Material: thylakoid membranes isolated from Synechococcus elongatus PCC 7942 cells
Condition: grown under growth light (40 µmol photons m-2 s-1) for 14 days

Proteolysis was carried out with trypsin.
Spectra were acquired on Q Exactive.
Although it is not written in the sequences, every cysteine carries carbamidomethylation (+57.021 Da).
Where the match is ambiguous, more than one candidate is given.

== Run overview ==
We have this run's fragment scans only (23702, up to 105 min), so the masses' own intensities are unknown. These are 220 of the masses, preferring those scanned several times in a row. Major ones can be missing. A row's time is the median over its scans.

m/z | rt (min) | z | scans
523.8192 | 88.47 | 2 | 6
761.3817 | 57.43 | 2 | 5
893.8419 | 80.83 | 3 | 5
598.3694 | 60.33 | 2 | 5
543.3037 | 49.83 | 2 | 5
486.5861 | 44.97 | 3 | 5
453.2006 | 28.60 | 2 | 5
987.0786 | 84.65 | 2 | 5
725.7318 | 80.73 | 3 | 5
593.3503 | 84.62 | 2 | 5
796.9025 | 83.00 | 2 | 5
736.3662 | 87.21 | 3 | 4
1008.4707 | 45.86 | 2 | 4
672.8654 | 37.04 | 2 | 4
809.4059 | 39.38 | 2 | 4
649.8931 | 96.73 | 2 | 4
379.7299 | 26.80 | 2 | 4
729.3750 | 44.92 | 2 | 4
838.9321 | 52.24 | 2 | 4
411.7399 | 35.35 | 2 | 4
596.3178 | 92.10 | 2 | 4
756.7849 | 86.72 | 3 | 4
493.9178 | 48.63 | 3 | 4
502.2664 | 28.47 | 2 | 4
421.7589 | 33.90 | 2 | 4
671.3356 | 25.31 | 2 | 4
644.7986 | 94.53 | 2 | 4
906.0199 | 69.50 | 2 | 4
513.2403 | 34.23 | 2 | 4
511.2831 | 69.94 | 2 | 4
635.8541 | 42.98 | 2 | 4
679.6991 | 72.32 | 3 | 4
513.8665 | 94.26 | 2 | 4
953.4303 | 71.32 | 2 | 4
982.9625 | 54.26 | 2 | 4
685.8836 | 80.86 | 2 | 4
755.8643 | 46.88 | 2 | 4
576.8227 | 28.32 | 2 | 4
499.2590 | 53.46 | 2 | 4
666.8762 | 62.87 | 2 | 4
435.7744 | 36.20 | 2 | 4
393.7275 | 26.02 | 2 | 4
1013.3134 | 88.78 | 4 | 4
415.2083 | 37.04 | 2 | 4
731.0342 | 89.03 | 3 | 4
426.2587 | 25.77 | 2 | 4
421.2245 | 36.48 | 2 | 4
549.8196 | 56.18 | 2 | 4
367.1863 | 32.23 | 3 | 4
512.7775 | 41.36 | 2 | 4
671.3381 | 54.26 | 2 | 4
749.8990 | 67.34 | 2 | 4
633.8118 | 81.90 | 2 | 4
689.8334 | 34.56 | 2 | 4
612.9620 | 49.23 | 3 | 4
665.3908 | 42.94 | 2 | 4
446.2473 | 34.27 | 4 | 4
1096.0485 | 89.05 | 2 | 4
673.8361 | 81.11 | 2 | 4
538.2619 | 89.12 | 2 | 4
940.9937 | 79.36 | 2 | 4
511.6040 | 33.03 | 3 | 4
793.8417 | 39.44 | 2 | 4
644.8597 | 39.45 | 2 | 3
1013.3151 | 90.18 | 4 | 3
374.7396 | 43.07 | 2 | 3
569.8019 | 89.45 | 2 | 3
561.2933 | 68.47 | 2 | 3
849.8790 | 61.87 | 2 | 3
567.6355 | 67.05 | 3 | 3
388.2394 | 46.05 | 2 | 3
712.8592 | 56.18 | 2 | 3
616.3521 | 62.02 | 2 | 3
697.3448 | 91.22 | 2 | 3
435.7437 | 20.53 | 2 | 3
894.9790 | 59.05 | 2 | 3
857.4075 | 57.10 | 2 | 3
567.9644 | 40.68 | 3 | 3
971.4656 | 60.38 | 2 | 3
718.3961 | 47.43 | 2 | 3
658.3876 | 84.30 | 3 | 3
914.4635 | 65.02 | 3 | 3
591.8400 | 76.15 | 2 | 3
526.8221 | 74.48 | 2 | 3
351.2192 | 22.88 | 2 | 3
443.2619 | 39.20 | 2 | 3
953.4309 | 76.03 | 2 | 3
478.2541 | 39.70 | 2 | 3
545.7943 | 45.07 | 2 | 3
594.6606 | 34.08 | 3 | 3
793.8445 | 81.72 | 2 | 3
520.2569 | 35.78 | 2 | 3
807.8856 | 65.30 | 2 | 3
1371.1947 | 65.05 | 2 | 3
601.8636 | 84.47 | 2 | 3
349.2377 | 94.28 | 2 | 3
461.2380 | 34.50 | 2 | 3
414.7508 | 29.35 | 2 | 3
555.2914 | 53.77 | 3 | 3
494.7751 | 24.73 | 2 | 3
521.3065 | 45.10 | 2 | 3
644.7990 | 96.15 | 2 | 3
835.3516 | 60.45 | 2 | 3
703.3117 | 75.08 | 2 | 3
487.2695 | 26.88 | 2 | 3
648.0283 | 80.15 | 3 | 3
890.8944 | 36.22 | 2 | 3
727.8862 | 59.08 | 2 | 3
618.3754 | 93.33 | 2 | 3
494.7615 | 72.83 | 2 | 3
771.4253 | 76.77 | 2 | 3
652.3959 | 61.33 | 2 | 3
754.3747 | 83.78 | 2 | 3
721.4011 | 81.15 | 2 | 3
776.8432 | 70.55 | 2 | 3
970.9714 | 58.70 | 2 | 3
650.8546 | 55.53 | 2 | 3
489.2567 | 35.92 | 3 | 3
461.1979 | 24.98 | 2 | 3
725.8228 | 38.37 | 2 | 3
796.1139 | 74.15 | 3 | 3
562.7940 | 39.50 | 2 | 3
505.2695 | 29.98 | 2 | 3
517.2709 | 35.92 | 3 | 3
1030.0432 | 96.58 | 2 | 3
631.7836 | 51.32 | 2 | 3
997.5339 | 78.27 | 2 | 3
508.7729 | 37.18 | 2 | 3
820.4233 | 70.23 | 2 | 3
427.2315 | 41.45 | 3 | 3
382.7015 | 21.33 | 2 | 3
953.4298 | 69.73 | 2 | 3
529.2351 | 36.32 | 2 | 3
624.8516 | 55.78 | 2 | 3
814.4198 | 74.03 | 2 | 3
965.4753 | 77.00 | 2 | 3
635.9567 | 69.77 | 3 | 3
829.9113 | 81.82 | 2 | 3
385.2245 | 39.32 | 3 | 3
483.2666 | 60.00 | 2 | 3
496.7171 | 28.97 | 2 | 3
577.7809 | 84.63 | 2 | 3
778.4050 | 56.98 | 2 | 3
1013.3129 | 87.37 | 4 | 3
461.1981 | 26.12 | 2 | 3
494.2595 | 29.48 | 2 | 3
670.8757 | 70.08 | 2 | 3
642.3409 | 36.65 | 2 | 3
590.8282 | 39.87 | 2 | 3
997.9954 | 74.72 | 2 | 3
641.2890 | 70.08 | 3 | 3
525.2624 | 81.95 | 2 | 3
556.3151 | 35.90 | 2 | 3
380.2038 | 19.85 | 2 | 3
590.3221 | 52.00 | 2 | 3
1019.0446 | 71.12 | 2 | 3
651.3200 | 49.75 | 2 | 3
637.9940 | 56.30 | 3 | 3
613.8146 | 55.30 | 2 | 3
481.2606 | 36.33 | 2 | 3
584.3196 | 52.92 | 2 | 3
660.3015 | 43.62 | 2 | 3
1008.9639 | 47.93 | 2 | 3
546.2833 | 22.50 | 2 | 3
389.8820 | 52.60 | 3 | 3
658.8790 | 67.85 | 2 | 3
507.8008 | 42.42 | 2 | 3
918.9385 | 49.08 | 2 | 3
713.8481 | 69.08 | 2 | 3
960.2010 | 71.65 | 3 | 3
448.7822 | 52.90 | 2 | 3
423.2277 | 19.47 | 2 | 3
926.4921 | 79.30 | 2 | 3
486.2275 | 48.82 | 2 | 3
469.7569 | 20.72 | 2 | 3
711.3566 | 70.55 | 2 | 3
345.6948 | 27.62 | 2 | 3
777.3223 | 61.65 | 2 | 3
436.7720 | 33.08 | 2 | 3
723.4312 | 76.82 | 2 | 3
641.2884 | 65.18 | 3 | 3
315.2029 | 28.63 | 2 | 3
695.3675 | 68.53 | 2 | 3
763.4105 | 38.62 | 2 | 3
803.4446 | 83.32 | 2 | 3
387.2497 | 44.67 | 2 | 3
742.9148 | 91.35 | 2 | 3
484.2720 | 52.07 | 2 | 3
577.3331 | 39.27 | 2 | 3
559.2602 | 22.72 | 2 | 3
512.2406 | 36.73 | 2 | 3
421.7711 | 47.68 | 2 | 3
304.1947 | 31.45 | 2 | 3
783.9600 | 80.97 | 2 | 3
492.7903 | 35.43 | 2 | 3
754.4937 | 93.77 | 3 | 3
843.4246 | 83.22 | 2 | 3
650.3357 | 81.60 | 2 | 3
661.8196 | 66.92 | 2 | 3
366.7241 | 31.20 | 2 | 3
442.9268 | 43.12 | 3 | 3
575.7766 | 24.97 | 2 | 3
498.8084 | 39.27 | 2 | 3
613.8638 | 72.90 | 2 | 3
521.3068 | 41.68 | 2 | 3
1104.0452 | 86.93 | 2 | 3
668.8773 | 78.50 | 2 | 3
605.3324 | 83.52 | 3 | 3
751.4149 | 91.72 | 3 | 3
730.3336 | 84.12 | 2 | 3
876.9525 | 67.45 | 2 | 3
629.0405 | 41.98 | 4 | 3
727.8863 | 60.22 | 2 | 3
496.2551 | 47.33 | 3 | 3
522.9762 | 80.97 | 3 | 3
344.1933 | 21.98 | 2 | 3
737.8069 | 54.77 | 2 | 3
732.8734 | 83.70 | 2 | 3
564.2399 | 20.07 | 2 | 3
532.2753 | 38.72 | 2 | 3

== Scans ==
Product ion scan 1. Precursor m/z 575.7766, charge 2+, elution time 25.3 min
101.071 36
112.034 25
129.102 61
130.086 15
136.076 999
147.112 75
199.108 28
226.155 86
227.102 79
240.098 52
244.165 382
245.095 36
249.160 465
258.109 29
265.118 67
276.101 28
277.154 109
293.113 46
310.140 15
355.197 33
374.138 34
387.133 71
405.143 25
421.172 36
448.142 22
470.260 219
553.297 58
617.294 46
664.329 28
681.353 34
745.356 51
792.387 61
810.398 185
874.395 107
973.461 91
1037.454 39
Putative IDs: {"LYEQM[+15.9949]PEPK": "high, 99%"}
Fragment ions: 101.071 immonium Q, 129.102 y1-H2O, 130.086 y1-NH3, 136.076 immonium Y, 147.112 y1, 199.108 int(PE-CO), 226.155 y2-H2O, 227.102 int(PE), 240.098 int(EQ-H2O), 244.165 y2, 245.095 int(M[+15.9949]P), 249.160 a2, 258.109 int(EQ), 265.118 int(YE-CO), 276.101 int(QM[+15.9949]), 277.154 b2, 293.113 int(YE), 355.197 y3-H2O, 374.138 int(M[+15.9949]PE), 387.133 int(EQM[+15.9949]-H2O), 405.143 int(EQM[+15.9949]), 421.172 int(YEQ), 470.260 y4, 553.297 y5-CH4SO, 617.294 y5, 681.353 y6-CH4SO, 745.356 y6, 810.398 y7-CH4SO, 874.395 y7, 973.461 y8-CH4SO, 1037.454 y8

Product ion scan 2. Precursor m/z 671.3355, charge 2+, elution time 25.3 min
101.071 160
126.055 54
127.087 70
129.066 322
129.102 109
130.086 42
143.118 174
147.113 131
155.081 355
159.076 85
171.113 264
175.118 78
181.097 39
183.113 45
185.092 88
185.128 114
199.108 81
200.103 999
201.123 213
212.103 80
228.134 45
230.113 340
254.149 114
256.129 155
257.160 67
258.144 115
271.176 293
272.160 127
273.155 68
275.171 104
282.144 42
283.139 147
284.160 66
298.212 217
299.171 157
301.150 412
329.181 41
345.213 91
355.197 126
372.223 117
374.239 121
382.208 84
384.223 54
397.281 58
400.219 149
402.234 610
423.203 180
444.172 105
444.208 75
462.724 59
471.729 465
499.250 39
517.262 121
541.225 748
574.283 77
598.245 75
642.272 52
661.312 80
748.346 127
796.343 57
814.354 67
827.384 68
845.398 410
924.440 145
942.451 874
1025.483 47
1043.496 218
Putative IDs: {"GAAVTPPSSGN[+0.9840]GPTK": "high, 99%"}
Fragment ions: 101.071 a2, 127.087 int(GP-CO), 129.066 b2, 129.102 y1-H2O, 130.086 y1-NH3, 143.118 int(AV-CO), 147.113 y1, 155.081 int(GP), 171.113 int(AV), 181.097 int(TP-H2O), 183.113 int(VT-H2O), 185.092 int(PS), 199.108 int(TP), 200.103 b3, 201.123 int(VT), 254.149 int(AVT-H2O), 256.129 int(GPT), 271.176 a4, 272.160 int(AVT), 282.144 int(PPS), 299.171 b4, 345.213 y3, 372.223 a5, 382.208 b5-H2O, 384.223 y4-H2O, 400.219 b5, 402.234 y4, 423.203 y9 2+, 444.172 int(PSSGN[+0.9840]), 462.724 y10-H2O 2+, 471.729 y10 2+, 499.250 y5-H2O, 517.262 y5, 541.225 int(PPSSGN[+0.9840]), 574.283 y6, 661.312 y7, 748.346 y8, 827.384 y9-H2O, 845.398 y9, 924.440 y10-H2O, 942.451 y10, 1025.483 y11-H2O, 1043.496 y11

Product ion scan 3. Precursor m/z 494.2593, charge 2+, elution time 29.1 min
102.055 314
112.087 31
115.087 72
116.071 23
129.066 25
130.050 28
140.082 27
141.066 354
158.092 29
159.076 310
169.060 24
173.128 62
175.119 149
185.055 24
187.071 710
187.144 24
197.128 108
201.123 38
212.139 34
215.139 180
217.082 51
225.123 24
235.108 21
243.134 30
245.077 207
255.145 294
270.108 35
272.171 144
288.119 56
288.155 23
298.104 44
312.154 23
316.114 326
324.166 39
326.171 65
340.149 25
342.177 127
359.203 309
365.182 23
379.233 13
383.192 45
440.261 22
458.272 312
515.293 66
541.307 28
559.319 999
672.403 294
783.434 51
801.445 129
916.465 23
Putative IDs: {"ADEITVSPR": "high, 99%"}
Fragment ions: 102.055 immonium E, 112.087 immonium R-NH3, 158.092 y1-NH3, 159.076 a2, 169.060 b2-H2O, 173.128 int(TV-CO), 175.119 y1, 187.071 b2, 187.144 int(IT-CO), 197.128 int(IT-H2O), 201.123 int(TV), 215.139 int(IT), 217.082 int(DE-CO), 225.123 int(EI-H2O), 243.134 int(EI), 245.077 int(DE), 255.145 y2-NH3, 272.171 y2, 288.119 a3, 288.155 int(TVS), 298.104 b3-H2O, 316.114 b3, 342.177 y3-NH3, 359.203 y3, 440.261 y4-H2O, 458.272 y4, 541.307 y5-H2O, 559.319 y5, 672.403 y6, 783.434 y7-H2O, 801.445 y7, 916.465 y8

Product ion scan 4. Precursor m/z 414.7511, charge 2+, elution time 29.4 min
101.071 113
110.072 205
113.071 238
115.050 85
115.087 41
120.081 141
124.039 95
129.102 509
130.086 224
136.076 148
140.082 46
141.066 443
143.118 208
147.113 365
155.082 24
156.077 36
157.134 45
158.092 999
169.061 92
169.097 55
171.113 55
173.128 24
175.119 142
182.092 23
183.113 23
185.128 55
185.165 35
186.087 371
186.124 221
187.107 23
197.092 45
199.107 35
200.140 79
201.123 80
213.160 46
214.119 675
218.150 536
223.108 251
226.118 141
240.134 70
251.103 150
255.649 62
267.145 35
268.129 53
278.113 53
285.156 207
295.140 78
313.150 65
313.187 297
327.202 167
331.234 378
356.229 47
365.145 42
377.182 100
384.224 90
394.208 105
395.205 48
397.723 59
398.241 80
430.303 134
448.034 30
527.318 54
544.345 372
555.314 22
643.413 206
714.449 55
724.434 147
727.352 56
Putative IDs: {"NAVNVLAK": "high, 99%"}
Fragment ions: 129.102 y1-H2O, 130.086 y1-NH3, 143.118 int(AV-CO), 147.113 y1, 157.134 int(LA-CO), 158.092 a2, 169.061 b2-NH3, 171.113 int(AV), 185.128 int(LA), 185.165 int(VL-CO), 186.087 b2, 186.124 int(VN-CO), 200.140 y2-H2O, 201.123 y2-NH3, 213.160 int(VL), 214.119 int(VN), 218.150 y2, 267.145 b3-H2O, 268.129 b3-NH3, 285.156 b3, 313.187 int(VNV), 327.202 int(NVL), 331.234 y3, 384.224 int(AVNV), 398.241 int(NVLA), 430.303 y4, 527.318 y5-NH3, 544.345 y5, 643.413 y6, 714.449 y7

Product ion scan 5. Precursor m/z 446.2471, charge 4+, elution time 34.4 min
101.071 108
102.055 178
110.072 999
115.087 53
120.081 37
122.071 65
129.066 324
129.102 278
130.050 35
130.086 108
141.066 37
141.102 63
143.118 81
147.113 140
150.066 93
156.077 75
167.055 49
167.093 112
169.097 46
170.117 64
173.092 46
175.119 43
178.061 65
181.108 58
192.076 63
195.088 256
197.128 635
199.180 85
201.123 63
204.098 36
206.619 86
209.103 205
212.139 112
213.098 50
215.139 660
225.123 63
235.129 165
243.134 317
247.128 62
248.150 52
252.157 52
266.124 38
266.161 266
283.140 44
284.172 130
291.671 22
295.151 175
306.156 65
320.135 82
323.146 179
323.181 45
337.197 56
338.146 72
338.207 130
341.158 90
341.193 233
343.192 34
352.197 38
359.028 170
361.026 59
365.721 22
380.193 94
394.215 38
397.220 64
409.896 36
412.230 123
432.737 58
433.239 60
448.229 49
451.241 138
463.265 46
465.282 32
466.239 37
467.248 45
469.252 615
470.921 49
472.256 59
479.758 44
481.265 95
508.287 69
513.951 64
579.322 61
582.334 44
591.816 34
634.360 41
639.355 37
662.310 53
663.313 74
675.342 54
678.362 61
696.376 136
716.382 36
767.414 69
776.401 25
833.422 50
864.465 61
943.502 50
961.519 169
Putative IDs: {"EILEAHKPPAGGLGAGHK": "high, 99%"}
Fragment ions: 101.071 int(AG-CO), 102.055 a1, 110.072 immonium H, 129.066 int(AG), 129.102 y1-H2O, 130.086 y1-NH3, 141.102 int(PA-CO), 147.113 y1, 167.093 int(GH-CO), 169.097 int(PA), 181.108 int(AH-CO), 195.088 int(GH), 206.619 y4 2+, 209.103 int(AH), 215.139 a2, 225.123 b2-H2O, 235.129 y5 2+, 243.134 b2, 266.124 int(AGH), 266.161 y2-H2O, 283.140 int(PAGG), 284.172 y2, 291.671 y6 2+, 320.135 int(EAH-H2O), 323.146 int(GAGH), 323.181 y3-H2O, 337.197 int(AHK), 338.146 int(EAH), 338.207 b3-H2O, 341.193 y3, 380.193 int(PPAGG), 412.230 y4, 432.737 y10 2+, 433.239 y14 3+, 451.241 b8-NH3 2+, 466.239 int(EAHK), 467.248 b4-H2O, 469.252 y5, 481.265 y11 2+, 508.287 b9 2+, 513.951 y16 3+, 582.334 y6, 591.816 b12-H2O 2+, 639.355 y7, 675.342 b6-H2O, 696.376 y8, 767.414 y9, 864.465 y10, 961.519 y11

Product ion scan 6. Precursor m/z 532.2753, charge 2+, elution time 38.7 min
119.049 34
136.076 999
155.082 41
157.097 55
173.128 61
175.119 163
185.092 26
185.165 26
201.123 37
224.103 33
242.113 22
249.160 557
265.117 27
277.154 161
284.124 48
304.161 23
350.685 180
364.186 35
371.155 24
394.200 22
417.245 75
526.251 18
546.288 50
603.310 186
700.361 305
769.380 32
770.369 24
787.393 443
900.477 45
Putative IDs: {"YLSPGELER": "high, 99%"}
Fragment ions: 136.076 immonium Y, 155.082 int(PG), 157.097 int(SP-CO), 173.128 int(LS-CO), 175.119 y1, 185.092 int(SP), 201.123 int(LS), 224.103 int(SPG-H2O), 242.113 int(SPG), 249.160 a2, 277.154 b2, 284.124 int(PGE), 304.161 y2, 350.685 y6 2+, 364.186 b3, 371.155 int(SPGE), 394.200 y7 2+, 417.245 y3, 526.251 int(PGELE), 546.288 y4, 603.310 y5, 700.361 y6, 769.380 y7-H2O, 770.369 y7-NH3, 787.393 y7, 900.477 y8

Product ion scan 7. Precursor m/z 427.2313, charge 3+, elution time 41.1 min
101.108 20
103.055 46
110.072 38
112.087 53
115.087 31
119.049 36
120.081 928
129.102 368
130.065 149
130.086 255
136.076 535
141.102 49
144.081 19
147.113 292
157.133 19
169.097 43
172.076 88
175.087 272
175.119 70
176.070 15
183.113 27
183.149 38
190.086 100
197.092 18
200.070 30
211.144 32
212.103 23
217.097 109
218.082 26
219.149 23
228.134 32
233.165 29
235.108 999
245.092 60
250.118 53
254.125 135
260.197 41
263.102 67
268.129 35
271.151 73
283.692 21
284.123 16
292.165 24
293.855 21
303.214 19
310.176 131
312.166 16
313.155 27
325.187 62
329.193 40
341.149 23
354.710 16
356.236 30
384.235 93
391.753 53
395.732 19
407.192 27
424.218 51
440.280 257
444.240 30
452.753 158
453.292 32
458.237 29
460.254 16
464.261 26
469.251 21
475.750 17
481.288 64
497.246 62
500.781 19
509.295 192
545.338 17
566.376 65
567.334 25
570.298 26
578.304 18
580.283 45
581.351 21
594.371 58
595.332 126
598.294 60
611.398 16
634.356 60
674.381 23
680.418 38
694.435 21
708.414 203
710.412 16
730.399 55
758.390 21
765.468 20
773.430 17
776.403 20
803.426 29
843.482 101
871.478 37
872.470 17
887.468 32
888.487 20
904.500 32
Putative IDs: {"DFLNRPINYK": "high, 99%"}
Fragment ions: 101.108 immonium K, 112.087 immonium R-NH3, 120.081 immonium F, 129.102 y1-H2O, 130.086 y1-NH3, 136.076 immonium Y, 147.113 y1, 183.149 int(PI-CO), 211.144 int(PI), 228.134 int(LN), 235.108 a2, 245.092 b2-H2O, 263.102 b2, 271.151 int(NR), 292.165 y2-H2O, 310.176 y2, 325.187 int(PIN), 384.235 int(LNR), 395.732 y6 2+, 407.192 y3-NH3, 424.218 y3, 444.240 y7-NH3 2+, 452.753 y7 2+, 481.288 int(LNRP), 500.781 y8-NH3 2+, 509.295 y8 2+, 634.356 y5, 773.430 y6-NH3, 887.468 y7-NH3, 904.500 y7

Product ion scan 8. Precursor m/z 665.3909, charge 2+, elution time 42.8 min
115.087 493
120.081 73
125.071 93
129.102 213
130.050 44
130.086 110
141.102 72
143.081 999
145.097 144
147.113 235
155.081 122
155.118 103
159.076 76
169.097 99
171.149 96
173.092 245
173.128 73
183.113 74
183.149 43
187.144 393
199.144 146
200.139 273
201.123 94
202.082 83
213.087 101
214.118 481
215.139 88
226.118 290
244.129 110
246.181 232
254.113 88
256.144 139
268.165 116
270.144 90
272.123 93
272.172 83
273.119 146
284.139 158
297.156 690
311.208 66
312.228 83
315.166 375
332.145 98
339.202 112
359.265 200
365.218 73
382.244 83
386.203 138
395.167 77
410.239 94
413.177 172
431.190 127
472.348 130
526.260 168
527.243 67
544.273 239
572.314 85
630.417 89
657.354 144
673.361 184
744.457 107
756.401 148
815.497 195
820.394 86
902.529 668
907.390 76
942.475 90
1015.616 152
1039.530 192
Putative IDs: {"AAATISANSALIVK": "high, 99%"}
Fragment ions: 115.087 a2, 125.071 b2-H2O, 129.102 y1-H2O, 130.086 y1-NH3, 143.081 b2, 145.097 int(AT-CO), 147.113 y1, 155.081 int(AT-H2O), 159.076 int(SA), 173.092 int(AT), 173.128 int(IS-CO), 183.113 int(IS-H2O), 187.144 int(TI-CO), 201.123 int(IS), 202.082 int(NS), 214.118 b3, 215.139 int(TI), 226.118 int(AAT-H2O), 244.129 int(AAT), 246.181 y2, 273.119 int(SAN), 297.156 b4-H2O, 315.166 b4, 359.265 y3, 386.203 int(ISAN), 410.239 b5-H2O, 472.348 y4, 630.417 y6, 744.457 y7, 815.497 y8, 902.529 y9, 1015.616 y10

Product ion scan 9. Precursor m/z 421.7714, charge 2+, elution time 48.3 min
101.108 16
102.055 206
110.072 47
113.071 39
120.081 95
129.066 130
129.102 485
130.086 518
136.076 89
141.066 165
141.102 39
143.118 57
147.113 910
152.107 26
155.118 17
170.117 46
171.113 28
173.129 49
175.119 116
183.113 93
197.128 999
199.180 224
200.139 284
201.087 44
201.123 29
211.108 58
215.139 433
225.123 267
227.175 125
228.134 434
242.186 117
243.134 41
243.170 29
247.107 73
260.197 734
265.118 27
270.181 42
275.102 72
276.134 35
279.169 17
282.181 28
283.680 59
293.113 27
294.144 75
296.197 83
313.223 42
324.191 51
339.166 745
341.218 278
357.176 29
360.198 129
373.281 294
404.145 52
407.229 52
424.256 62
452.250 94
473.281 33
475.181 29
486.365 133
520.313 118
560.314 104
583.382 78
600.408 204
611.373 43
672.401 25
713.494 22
Putative IDs: {"ELNLILK": "high, 99%"}
Fragment ions: 101.108 immonium K, 102.055 a1, 129.102 y1-H2O, 130.086 y1-NH3, 147.113 y1, 199.180 int(LI-CO), 200.139 int(LN-CO), 215.139 a2, 225.123 b2-H2O, 227.175 int(LI), 228.134 int(LN), 242.186 y2-H2O, 243.134 b2, 243.170 y2-NH3, 260.197 y2, 339.166 b3-H2O, 341.218 int(LNL), 357.176 b3, 373.281 y3, 452.250 b4-H2O, 486.365 y4, 583.382 y5-NH3, 600.408 y5, 713.494 y6

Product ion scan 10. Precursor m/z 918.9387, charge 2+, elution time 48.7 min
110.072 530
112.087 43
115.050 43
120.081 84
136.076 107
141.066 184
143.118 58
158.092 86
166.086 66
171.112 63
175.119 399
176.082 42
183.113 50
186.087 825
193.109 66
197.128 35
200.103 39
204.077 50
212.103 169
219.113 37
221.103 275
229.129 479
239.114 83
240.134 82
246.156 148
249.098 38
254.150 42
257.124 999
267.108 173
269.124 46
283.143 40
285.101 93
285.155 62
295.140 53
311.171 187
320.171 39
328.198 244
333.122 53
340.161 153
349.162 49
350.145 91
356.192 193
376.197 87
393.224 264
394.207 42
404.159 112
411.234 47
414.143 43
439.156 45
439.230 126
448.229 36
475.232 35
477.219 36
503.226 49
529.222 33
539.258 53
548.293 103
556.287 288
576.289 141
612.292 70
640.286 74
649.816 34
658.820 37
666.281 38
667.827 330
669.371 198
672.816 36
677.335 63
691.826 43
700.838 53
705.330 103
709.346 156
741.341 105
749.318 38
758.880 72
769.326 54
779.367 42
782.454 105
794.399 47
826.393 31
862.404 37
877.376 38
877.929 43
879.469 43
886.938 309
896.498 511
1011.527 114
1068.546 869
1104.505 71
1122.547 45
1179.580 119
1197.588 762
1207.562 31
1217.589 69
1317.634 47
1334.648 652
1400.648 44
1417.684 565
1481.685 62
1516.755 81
Putative IDs: {"GGAAVM[+15.9949]HEGDNLLYFAR": "high, 99%"}
Fragment ions: 110.072 immonium H, 112.087 immonium R-NH3, 115.050 b2, 120.081 immonium F, 136.076 immonium Y, 143.118 int(AV-CO), 158.092 a3, 171.112 int(AV), 175.119 y1, 186.087 b3, 200.103 int(GAA), 219.113 int(FA), 229.129 y2-NH3, 239.114 b4-H2O, 246.156 y2, 249.098 int(HE-H2O), 257.124 b4, 267.108 int(HE), 285.101 int(M[+15.9949]H), 328.198 a5, 356.192 b5, 376.197 y3-NH3, 393.224 y3, 414.143 int(M[+15.9949]HE), 439.156 int(HEGD), 439.230 b6-CH4SO, 475.232 a6, 503.226 b6, 539.258 y4-NH3, 556.287 y4, 576.289 b7-CH4SO, 612.292 a7, 640.286 b7, 658.820 y11-H2O 2+, 667.827 y11 2+, 669.371 y5, 705.330 b8-CH4SO, 709.346 y12-CH4SO 2+, 741.341 y12 2+, 769.326 b8, 782.454 y6, 794.399 y14-CH4SO 2+, 826.393 y14 2+, 877.376 b10-CH4SO, 879.469 y7-NH3, 886.938 precursor-CH4SO 2+, 896.498 y7, 1011.527 y8, 1068.546 y9, 1104.505 b12-CH4SO, 1179.580 y10-H2O, 1197.588 y10, 1217.589 b13-CH4SO, 1334.648 y11, 1417.684 y12-CH4SO, 1481.685 y12, 1516.755 y13-CH4SO

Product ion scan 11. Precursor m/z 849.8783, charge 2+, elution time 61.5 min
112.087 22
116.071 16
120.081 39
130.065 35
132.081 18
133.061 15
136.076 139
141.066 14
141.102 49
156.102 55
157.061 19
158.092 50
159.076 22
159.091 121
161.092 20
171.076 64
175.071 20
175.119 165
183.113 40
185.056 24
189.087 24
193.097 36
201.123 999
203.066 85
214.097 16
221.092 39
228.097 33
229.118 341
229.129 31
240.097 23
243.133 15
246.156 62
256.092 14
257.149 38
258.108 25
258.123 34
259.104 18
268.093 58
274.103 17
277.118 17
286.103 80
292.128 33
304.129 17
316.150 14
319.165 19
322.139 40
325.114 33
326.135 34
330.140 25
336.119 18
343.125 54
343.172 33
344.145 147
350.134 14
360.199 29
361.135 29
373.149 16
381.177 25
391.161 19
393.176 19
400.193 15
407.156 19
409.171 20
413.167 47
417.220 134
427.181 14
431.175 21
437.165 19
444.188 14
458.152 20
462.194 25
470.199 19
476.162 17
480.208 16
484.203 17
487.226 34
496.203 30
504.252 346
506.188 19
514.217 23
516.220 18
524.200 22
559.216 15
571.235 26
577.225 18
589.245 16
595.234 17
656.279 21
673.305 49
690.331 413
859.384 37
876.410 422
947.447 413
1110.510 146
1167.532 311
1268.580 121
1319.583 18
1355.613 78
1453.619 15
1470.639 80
Putative IDs: {"DIDSTGYAWWSGNAR": "high, 99%"}
Fragment ions: 112.087 immonium R-NH3, 136.076 immonium Y, 141.066 int(TG-H2O), 158.092 y1-NH3, 159.076 int(TG), 159.091 immonium W, 161.092 int(ST-CO), 171.076 int(ST-H2O), 175.071 int(DS-CO), 175.119 y1, 185.056 int(DS-H2O), 189.087 int(ST), 193.097 int(GY-CO), 201.123 a2, 203.066 int(DS), 221.092 int(GY), 229.118 b2, 229.129 y2-NH3, 246.156 y2, 258.123 int(AW), 259.104 int(SGN), 292.128 int(GYA), 304.129 int(TGY-H2O), 316.150 a3, 322.139 int(TGY), 326.135 b3-H2O, 330.140 int(SGNA), 343.172 y3-NH3, 344.145 b3, 360.199 y3, 361.135 int(DSTG), 393.176 int(TGYA), 400.193 y4-NH3, 409.171 int(STGY), 413.167 b4-H2O, 417.220 y4, 431.175 b4, 487.226 y5-NH3, 504.252 y5, 514.217 b5-H2O, 571.235 b6-H2O, 589.245 b6, 673.305 y6-NH3, 690.331 y6, 859.384 y7-NH3, 876.410 y7, 947.447 y8, 1110.510 y9, 1167.532 y10, 1268.580 y11, 1355.613 y12, 1470.639 y13

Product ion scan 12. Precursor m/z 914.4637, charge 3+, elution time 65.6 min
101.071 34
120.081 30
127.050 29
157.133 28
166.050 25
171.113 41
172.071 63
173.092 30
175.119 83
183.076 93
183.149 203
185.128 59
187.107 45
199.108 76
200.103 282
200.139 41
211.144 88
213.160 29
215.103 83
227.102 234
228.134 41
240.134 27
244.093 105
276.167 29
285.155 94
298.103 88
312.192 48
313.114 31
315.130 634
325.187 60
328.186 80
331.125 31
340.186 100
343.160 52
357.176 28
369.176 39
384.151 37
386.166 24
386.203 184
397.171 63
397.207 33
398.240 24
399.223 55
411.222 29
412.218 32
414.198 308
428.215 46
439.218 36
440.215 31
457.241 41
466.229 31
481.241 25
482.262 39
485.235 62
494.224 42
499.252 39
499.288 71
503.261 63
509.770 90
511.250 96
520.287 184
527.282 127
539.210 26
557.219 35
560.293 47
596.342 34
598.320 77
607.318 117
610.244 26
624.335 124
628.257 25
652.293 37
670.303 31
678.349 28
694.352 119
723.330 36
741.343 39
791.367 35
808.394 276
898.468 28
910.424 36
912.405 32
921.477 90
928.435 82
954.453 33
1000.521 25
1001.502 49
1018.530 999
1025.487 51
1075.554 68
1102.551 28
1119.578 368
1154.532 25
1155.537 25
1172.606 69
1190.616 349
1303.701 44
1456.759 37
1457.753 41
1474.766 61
Putative IDs: {"AQDVIAN[+0.9840]GGTPEIGNLATPINSSPFTR": "fairly high, 95%"}
Fragment ions: 101.071 immonium Q, 120.081 immonium F, 157.133 int(IA-CO), 171.113 int(IG), 172.071 int(GN), 173.092 int(AT), 175.119 y1, 183.076 b2-NH3, 183.149 int(PI-CO), 185.128 int(IA), 187.107 int(DV-CO), 199.108 int(TP), 200.103 b2, 200.139 int(NL-CO), 211.144 int(PI), 213.160 int(VI), 215.103 int(DV), 227.102 int(PE), 228.134 int(NL), 244.093 int(QD), 276.167 y2, 285.155 int(IGN), 298.103 b3-NH3, 312.192 int(TPI), 315.130 b3, 325.187 int(PIN), 328.186 int(DVI), 331.125 int(N[+0.9840]GGT), 340.186 int(PEI), 343.160 int(QDV), 357.176 int(IAN[+0.9840]G), 386.166 int(NSSP), 386.203 a4, 397.171 b4-NH3, 397.207 int(PEIG), 398.240 int(IGNL), 399.223 int(DVIA), 412.218 int(PINS), 414.198 b4, 499.252 int(PINSS), 499.288 a5, 503.261 y4-NH3, 509.770 y9 2+, 511.250 int(PEIGN), 520.287 y4, 527.282 b5, 560.293 y10 2+, 598.320 b6, 607.318 y5, 624.335 int(PEIGNL), 694.352 y6, 791.367 y7-NH3, 808.394 y7, 898.468 y17-H2O 2+, 910.424 b10-H2O, 921.477 y8, 928.435 b10, 1000.521 y9-H2O, 1001.502 y9-NH3, 1018.530 y9, 1025.487 b11, 1102.551 y10-NH3, 1119.578 y10, 1154.532 b12, 1155.537 b12 M+1, 1172.606 y11-H2O, 1190.616 y11, 1303.701 y12, 1456.759 y14-H2O, 1457.753 y14-H2O M+1, 1474.766 y14

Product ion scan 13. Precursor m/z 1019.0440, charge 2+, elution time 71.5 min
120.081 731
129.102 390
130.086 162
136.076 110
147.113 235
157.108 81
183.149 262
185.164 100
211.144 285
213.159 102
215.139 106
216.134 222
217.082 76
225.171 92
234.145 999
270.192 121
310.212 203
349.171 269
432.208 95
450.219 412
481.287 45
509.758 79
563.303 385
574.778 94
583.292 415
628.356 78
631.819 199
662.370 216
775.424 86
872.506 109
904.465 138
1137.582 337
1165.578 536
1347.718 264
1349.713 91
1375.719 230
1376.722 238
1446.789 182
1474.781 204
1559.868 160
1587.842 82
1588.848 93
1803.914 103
Putative IDs: {"RLPNFFENFPIVLTDSK": "high, 99%"}
Fragment ions: 120.081 immonium F, 129.102 y1-H2O, 130.086 y1-NH3, 147.113 y1, 183.149 int(LP-CO), 185.164 int(IV-CO), 211.144 int(LP), 213.159 int(IV), 215.139 int(LT), 216.134 y2-H2O, 217.082 int(TD), 234.145 y2, 270.192 b2, 310.212 int(PIV), 349.171 y3, 432.208 y4-H2O, 450.219 y4, 481.287 b4, 509.758 b8 2+, 563.303 y5, 574.778 b9-NH3 2+, 583.292 b9 2+, 628.356 b5, 631.819 b10 2+, 662.370 y6, 775.424 b6, 872.506 y8, 904.465 b7, 1137.582 a9, 1165.578 b9, 1347.718 a11, 1375.719 b11, 1376.722 b11 M+1, 1446.789 a12, 1474.781 b12

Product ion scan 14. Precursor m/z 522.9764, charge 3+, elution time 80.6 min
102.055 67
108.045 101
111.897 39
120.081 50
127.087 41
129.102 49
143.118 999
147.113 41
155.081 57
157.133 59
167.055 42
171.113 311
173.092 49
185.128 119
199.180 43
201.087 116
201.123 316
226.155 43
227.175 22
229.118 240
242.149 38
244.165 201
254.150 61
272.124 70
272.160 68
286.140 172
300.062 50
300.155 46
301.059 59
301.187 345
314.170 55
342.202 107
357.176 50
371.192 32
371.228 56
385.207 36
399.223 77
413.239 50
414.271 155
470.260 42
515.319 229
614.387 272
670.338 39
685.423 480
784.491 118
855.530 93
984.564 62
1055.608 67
Putative IDs: {"GIDILAEAVAVTLGPK": "high, 99%"}
Fragment ions: 102.055 immonium E, 127.087 int(GP-CO), 129.102 y1-H2O, 143.118 a2, 147.113 y1, 155.081 int(GP), 157.133 int(LA-CO), 171.113 b2, 173.092 int(AE-CO), 185.128 int(LA), 199.180 int(IL-CO), 201.087 int(AE), 201.123 int(VT), 226.155 y2-H2O, 227.175 int(IL), 229.118 int(ID), 242.149 int(AVA), 244.165 y2, 254.150 int(AVT-H2O), 272.124 int(AEA), 272.160 int(AVT), 286.140 b3, 300.155 int(EAV), 301.187 y3, 314.170 int(LAE), 342.202 int(IDI), 371.192 int(AEAV), 371.228 a4, 385.207 int(LAEA), 399.223 b4, 413.239 int(DILA), 414.271 y4, 515.319 y5, 614.387 y6, 685.423 y7, 784.491 y8, 855.530 y9, 984.564 y10, 1055.608 y11

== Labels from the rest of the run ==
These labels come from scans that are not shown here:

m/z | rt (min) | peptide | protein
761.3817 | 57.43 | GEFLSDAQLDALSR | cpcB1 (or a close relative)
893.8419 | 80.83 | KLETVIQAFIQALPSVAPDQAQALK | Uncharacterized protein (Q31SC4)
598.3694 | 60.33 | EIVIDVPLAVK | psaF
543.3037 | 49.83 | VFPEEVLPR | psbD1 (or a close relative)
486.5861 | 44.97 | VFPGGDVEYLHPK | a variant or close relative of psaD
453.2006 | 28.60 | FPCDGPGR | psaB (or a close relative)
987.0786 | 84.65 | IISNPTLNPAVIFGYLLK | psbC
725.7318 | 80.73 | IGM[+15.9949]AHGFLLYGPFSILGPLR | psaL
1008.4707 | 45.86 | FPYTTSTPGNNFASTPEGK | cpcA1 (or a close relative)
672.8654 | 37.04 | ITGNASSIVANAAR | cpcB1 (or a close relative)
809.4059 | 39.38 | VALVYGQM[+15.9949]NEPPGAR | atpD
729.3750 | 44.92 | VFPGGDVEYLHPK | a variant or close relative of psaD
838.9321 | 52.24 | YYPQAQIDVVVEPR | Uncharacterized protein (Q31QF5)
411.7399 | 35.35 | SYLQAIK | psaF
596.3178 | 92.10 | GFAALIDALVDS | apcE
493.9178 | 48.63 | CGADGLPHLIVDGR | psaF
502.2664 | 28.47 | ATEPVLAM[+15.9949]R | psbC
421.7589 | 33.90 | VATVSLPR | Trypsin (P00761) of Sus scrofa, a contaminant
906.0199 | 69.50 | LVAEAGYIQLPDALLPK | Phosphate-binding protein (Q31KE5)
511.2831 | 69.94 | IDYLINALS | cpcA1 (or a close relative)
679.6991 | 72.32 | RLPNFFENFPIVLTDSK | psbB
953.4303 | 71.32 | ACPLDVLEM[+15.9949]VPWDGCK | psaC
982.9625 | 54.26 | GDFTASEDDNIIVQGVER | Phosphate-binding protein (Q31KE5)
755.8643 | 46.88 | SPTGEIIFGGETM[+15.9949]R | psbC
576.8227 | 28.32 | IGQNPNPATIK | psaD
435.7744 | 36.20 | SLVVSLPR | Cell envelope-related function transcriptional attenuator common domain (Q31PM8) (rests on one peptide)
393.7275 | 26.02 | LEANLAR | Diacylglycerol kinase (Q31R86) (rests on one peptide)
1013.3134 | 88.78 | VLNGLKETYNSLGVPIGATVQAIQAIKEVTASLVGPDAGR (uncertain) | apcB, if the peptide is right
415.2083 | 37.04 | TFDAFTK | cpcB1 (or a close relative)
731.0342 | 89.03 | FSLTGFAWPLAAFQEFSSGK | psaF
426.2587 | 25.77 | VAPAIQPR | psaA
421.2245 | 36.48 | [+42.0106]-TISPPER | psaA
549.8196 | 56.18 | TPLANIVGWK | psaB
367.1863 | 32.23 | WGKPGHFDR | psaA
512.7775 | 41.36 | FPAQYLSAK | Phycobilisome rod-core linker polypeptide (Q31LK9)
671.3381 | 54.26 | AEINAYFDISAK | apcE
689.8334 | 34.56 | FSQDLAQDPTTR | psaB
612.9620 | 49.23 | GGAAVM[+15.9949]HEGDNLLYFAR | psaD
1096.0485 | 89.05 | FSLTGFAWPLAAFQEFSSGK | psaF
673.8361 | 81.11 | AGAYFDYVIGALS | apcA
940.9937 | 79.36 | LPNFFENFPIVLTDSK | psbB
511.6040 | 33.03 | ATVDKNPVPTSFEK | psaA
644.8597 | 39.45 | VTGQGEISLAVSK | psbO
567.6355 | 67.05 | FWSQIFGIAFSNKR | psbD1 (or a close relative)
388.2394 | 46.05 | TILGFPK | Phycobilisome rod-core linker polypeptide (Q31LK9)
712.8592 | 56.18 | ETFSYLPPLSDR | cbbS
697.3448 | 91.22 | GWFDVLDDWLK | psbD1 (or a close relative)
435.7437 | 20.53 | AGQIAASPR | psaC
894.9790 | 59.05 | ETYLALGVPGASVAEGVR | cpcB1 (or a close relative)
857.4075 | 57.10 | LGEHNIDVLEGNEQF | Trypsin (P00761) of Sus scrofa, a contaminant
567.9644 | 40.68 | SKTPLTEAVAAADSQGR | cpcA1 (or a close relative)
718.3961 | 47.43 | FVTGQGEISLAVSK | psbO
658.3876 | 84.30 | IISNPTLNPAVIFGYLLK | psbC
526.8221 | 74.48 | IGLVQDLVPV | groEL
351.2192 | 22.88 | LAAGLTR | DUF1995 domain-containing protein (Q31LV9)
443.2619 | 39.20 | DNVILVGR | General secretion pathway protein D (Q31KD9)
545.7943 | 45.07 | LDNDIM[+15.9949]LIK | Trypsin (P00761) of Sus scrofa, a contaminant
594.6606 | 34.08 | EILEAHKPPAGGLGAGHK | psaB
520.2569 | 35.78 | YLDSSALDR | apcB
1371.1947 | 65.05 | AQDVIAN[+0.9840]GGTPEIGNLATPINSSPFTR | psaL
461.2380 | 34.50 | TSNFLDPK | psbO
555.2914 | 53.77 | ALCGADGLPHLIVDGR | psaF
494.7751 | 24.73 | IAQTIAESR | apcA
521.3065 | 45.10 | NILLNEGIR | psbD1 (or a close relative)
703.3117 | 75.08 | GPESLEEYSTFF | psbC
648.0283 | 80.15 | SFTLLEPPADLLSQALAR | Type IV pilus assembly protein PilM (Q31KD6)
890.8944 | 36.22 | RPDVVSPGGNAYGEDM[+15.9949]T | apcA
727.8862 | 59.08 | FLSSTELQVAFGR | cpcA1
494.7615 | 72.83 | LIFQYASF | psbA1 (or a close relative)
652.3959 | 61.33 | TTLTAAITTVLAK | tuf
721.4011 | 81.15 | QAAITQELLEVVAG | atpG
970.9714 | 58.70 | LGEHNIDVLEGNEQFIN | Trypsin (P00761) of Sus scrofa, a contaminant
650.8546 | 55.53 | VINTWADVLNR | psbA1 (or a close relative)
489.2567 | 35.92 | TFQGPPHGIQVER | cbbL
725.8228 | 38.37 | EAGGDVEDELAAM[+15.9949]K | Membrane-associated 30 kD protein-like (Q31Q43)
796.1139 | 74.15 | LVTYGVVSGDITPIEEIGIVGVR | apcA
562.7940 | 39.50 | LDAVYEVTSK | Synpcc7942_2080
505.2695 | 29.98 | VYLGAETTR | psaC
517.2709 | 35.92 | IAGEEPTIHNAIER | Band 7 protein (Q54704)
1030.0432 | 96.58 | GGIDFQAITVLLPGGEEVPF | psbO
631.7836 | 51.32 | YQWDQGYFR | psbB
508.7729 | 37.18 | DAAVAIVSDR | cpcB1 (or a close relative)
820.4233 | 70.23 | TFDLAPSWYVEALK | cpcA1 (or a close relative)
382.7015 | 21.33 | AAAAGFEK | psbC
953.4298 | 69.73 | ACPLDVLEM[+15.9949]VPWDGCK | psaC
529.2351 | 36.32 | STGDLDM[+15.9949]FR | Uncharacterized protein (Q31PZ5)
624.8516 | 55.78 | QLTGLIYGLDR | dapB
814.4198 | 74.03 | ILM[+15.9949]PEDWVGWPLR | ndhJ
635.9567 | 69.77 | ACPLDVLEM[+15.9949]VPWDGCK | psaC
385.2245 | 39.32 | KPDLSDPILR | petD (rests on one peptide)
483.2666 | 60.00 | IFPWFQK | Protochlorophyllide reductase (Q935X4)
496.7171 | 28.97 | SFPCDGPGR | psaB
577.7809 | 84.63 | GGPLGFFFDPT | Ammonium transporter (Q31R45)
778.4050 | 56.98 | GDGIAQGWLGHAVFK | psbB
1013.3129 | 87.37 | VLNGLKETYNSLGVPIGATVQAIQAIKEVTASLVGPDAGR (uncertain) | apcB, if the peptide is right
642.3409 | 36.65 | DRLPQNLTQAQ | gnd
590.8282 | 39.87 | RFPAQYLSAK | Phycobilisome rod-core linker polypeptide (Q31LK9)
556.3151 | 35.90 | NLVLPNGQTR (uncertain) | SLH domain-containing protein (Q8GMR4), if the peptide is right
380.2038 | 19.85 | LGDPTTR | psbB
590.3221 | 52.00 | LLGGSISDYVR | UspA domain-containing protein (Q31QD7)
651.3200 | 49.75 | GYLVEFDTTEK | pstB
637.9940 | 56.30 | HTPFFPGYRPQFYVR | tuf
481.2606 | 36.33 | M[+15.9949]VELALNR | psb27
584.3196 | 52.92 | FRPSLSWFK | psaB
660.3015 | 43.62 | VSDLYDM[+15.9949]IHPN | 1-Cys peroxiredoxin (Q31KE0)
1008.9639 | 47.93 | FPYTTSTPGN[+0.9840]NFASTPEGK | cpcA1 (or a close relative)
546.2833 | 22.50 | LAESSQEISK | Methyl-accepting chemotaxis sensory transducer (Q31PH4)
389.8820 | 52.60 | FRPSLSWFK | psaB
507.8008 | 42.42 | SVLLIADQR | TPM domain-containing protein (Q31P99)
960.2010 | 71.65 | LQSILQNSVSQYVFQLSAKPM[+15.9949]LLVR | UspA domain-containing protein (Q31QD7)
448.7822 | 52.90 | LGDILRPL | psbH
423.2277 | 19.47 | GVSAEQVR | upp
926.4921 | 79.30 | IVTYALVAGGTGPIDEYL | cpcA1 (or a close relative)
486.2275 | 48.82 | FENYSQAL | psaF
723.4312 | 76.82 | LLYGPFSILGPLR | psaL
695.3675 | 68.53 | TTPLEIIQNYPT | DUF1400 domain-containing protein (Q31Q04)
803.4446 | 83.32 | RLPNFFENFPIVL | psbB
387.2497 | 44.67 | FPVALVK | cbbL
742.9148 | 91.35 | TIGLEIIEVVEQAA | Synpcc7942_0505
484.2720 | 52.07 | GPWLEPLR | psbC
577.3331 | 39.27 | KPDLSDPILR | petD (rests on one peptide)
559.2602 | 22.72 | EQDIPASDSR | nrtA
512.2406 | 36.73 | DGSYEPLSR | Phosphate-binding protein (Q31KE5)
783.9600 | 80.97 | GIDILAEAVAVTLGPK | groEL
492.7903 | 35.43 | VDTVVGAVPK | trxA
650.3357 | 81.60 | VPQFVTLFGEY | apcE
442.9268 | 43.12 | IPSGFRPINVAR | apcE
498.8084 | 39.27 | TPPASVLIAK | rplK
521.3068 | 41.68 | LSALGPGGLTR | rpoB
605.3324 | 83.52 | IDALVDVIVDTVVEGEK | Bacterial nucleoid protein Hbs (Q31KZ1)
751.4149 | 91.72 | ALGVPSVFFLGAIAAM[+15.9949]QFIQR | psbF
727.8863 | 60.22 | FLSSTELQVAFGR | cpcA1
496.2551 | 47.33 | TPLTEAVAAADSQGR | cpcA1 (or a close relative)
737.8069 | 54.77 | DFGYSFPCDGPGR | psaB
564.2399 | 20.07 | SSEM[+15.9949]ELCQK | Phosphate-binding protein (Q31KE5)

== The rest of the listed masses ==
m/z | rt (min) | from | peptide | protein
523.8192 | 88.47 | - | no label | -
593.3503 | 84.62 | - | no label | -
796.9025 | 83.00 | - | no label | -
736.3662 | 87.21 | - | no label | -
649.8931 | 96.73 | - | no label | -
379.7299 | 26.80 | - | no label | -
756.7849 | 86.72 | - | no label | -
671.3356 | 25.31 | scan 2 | GAAVTPPSSGN[+0.9840]GPTK | Glutathione S-transferase (Q31Q49)
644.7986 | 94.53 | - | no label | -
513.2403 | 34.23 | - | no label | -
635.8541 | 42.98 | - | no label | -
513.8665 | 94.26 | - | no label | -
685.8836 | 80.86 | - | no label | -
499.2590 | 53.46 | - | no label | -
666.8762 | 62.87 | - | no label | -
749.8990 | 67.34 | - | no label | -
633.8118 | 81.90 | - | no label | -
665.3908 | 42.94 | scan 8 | AAATISANSALIVK | apcB
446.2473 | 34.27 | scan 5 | EILEAHKPPAGGLGAGHK | psaB
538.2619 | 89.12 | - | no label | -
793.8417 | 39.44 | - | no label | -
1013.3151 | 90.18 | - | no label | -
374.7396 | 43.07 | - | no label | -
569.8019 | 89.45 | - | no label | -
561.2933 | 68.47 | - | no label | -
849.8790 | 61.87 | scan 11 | DIDSTGYAWWSGNAR | psbC
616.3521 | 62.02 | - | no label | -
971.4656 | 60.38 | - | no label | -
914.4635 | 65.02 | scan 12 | AQDVIAN[+0.9840]GGTPEIGNLATPINSSPFTR | psaL
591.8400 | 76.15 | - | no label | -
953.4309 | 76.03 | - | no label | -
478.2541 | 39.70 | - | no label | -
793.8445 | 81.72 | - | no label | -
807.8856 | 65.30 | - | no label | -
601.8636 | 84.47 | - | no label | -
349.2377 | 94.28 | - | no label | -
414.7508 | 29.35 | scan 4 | NAVNVLAK | Ammonium transporter (Q31R45)
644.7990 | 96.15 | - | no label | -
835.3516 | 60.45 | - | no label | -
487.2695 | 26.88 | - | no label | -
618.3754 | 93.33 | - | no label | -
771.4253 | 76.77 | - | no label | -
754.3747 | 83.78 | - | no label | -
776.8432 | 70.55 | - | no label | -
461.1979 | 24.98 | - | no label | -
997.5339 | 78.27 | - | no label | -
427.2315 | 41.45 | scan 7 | DFLNRPINYK | DUF1400 domain-containing protein (Q31Q04)
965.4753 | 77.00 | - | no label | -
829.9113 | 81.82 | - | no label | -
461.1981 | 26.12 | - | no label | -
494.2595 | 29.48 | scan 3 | ADEITVSPR | psaF
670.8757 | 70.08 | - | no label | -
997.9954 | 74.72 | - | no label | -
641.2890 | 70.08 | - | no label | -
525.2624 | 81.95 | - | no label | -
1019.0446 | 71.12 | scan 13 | RLPNFFENFPIVLTDSK | psbB
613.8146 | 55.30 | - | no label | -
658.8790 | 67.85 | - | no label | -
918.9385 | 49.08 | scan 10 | GGAAVM[+15.9949]HEGDNLLYFAR | psaD
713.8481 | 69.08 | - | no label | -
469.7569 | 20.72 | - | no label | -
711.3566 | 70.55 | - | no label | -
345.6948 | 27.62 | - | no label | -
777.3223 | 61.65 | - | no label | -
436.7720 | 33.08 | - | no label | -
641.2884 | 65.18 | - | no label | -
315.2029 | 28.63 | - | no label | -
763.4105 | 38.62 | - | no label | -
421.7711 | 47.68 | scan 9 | ELNLILK | infB
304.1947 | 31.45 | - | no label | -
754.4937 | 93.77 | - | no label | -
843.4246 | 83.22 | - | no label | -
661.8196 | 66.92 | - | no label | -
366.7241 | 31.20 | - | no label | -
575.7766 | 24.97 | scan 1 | LYEQM[+15.9949]PEPK | ndhK
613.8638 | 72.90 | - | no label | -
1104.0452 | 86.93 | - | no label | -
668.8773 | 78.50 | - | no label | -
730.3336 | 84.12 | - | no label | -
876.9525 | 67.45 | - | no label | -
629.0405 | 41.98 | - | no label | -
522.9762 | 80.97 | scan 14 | GIDILAEAVAVTLGPK | groEL
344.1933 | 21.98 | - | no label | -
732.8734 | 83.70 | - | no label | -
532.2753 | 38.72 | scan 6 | YLSPGELER | apcA

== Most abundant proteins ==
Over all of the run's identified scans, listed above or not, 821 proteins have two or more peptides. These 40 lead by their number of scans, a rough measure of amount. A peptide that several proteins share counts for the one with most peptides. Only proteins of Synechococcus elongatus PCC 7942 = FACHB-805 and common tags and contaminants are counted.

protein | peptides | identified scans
Elongation factor Tu (tuf, P33171) | 70 | 124
Phosphate-binding protein (Synpcc7942_2444, Q31KE5) | 73 | 121
Phycobiliprotein ApcE (apcE, P28035) | 88 | 117
Photosystem II CP47 reaction center protein (psbB, P31094) | 63 | 115
ATP-dependent zinc metalloprotease FtsH (ftsH, Q31NM5) | 77 | 102
Glutamine synthetase (Synpcc7942_2156, Q31L83) | 65 | 97
C-phycocyanin alpha subunit (cpcA1, P13530) | 53 | 97
C-phycocyanin beta subunit (cpcB1, P06539) (or a close relative) | 46 | 95
Chaperonin GroEL (groEL, P22879) | 67 | 91
Trypsin (P00761, Sus scrofa), a common contaminant | 49 | 87
Photosystem I reaction center subunit XI (psaL, P95822) | 29 | 87
Photosystem II CP43 reaction center protein (psbC, P11004) | 44 | 81
Photosystem II extrinsic protein O (psbO, P11472) | 53 | 80
ATP synthase subunit beta (atpD, Q31KS4) | 57 | 76
UspA domain-containing protein (Synpcc7942_0700, Q31QD7) | 48 | 76
Photosystem I P700 chlorophyll a apoprotein A2 (psaB, Q31LJ1) | 33 | 74
Photosystem I reaction center subunit II (psaD, P23076) | 30 | 73
Photosystem I iron-sulfur center (psaC, Q31QV2) | 28 | 68
ATPase (Synpcc7942_0260, Q31RM7) | 51 | 64
Phycobilisome rod linker polypeptide (Synpcc7942_1050, Q31PD9) | 47 | 64
DUF1400 domain-containing protein (Synpcc7942_0834, Q31Q04) | 31 | 58
Allophycocyanin alpha chain (apcA, P06112) | 31 | 57
Photosystem II D2 protein (psbD1, P11005) (or a close relative) | 29 | 57
Protochlorophyllide reductase (SEA0022, Q935X4) | 35 | 55
Elongation factor G (fusA, Q31PV4) | 45 | 53
ATP synthase subunit alpha (atpA, Q31RF1) | 42 | 53
Ribulose bisphosphate carboxylase large chain (cbbL, Q31NB3) | 39 | 53
Allophycocyanin beta chain (apcB, P06113) | 32 | 53
Photosystem I reaction center subunit III (psaF, P31083) | 22 | 52
Phycobilisome rod-core linker polypeptide (Synpcc7942_2030, Q31LK9) | 31 | 51
Nitrate/nitrite binding protein NrtA (nrtA, P38043) | 30 | 51
Chaperonin GroEL 2 (groEL2, Q5N3T6) | 41 | 49
Uncharacterized protein (Synpcc7942_1397, Q31NE2) | 42 | 48
Photosystem I P700 chlorophyll a apoprotein A1 (psaA, Q31LJ0) | 25 | 48
DNA-directed RNA polymerase subunit beta' (rpoC2, Q31N15) | 44 | 47
Phosphoglycerate kinase (pgk, Q31P73) | 37 | 47
Transaldolase (tal, Q5N127) | 39 | 46
ATP-dependent zinc metalloprotease FtsH (ftsH, Q31RJ0) | 37 | 46
Uncharacterized protein (Synpcc7942_0013, Q31SC4) | 33 | 46
Photosystem II protein D1 1 (psbA1, P04996) | 25 | 45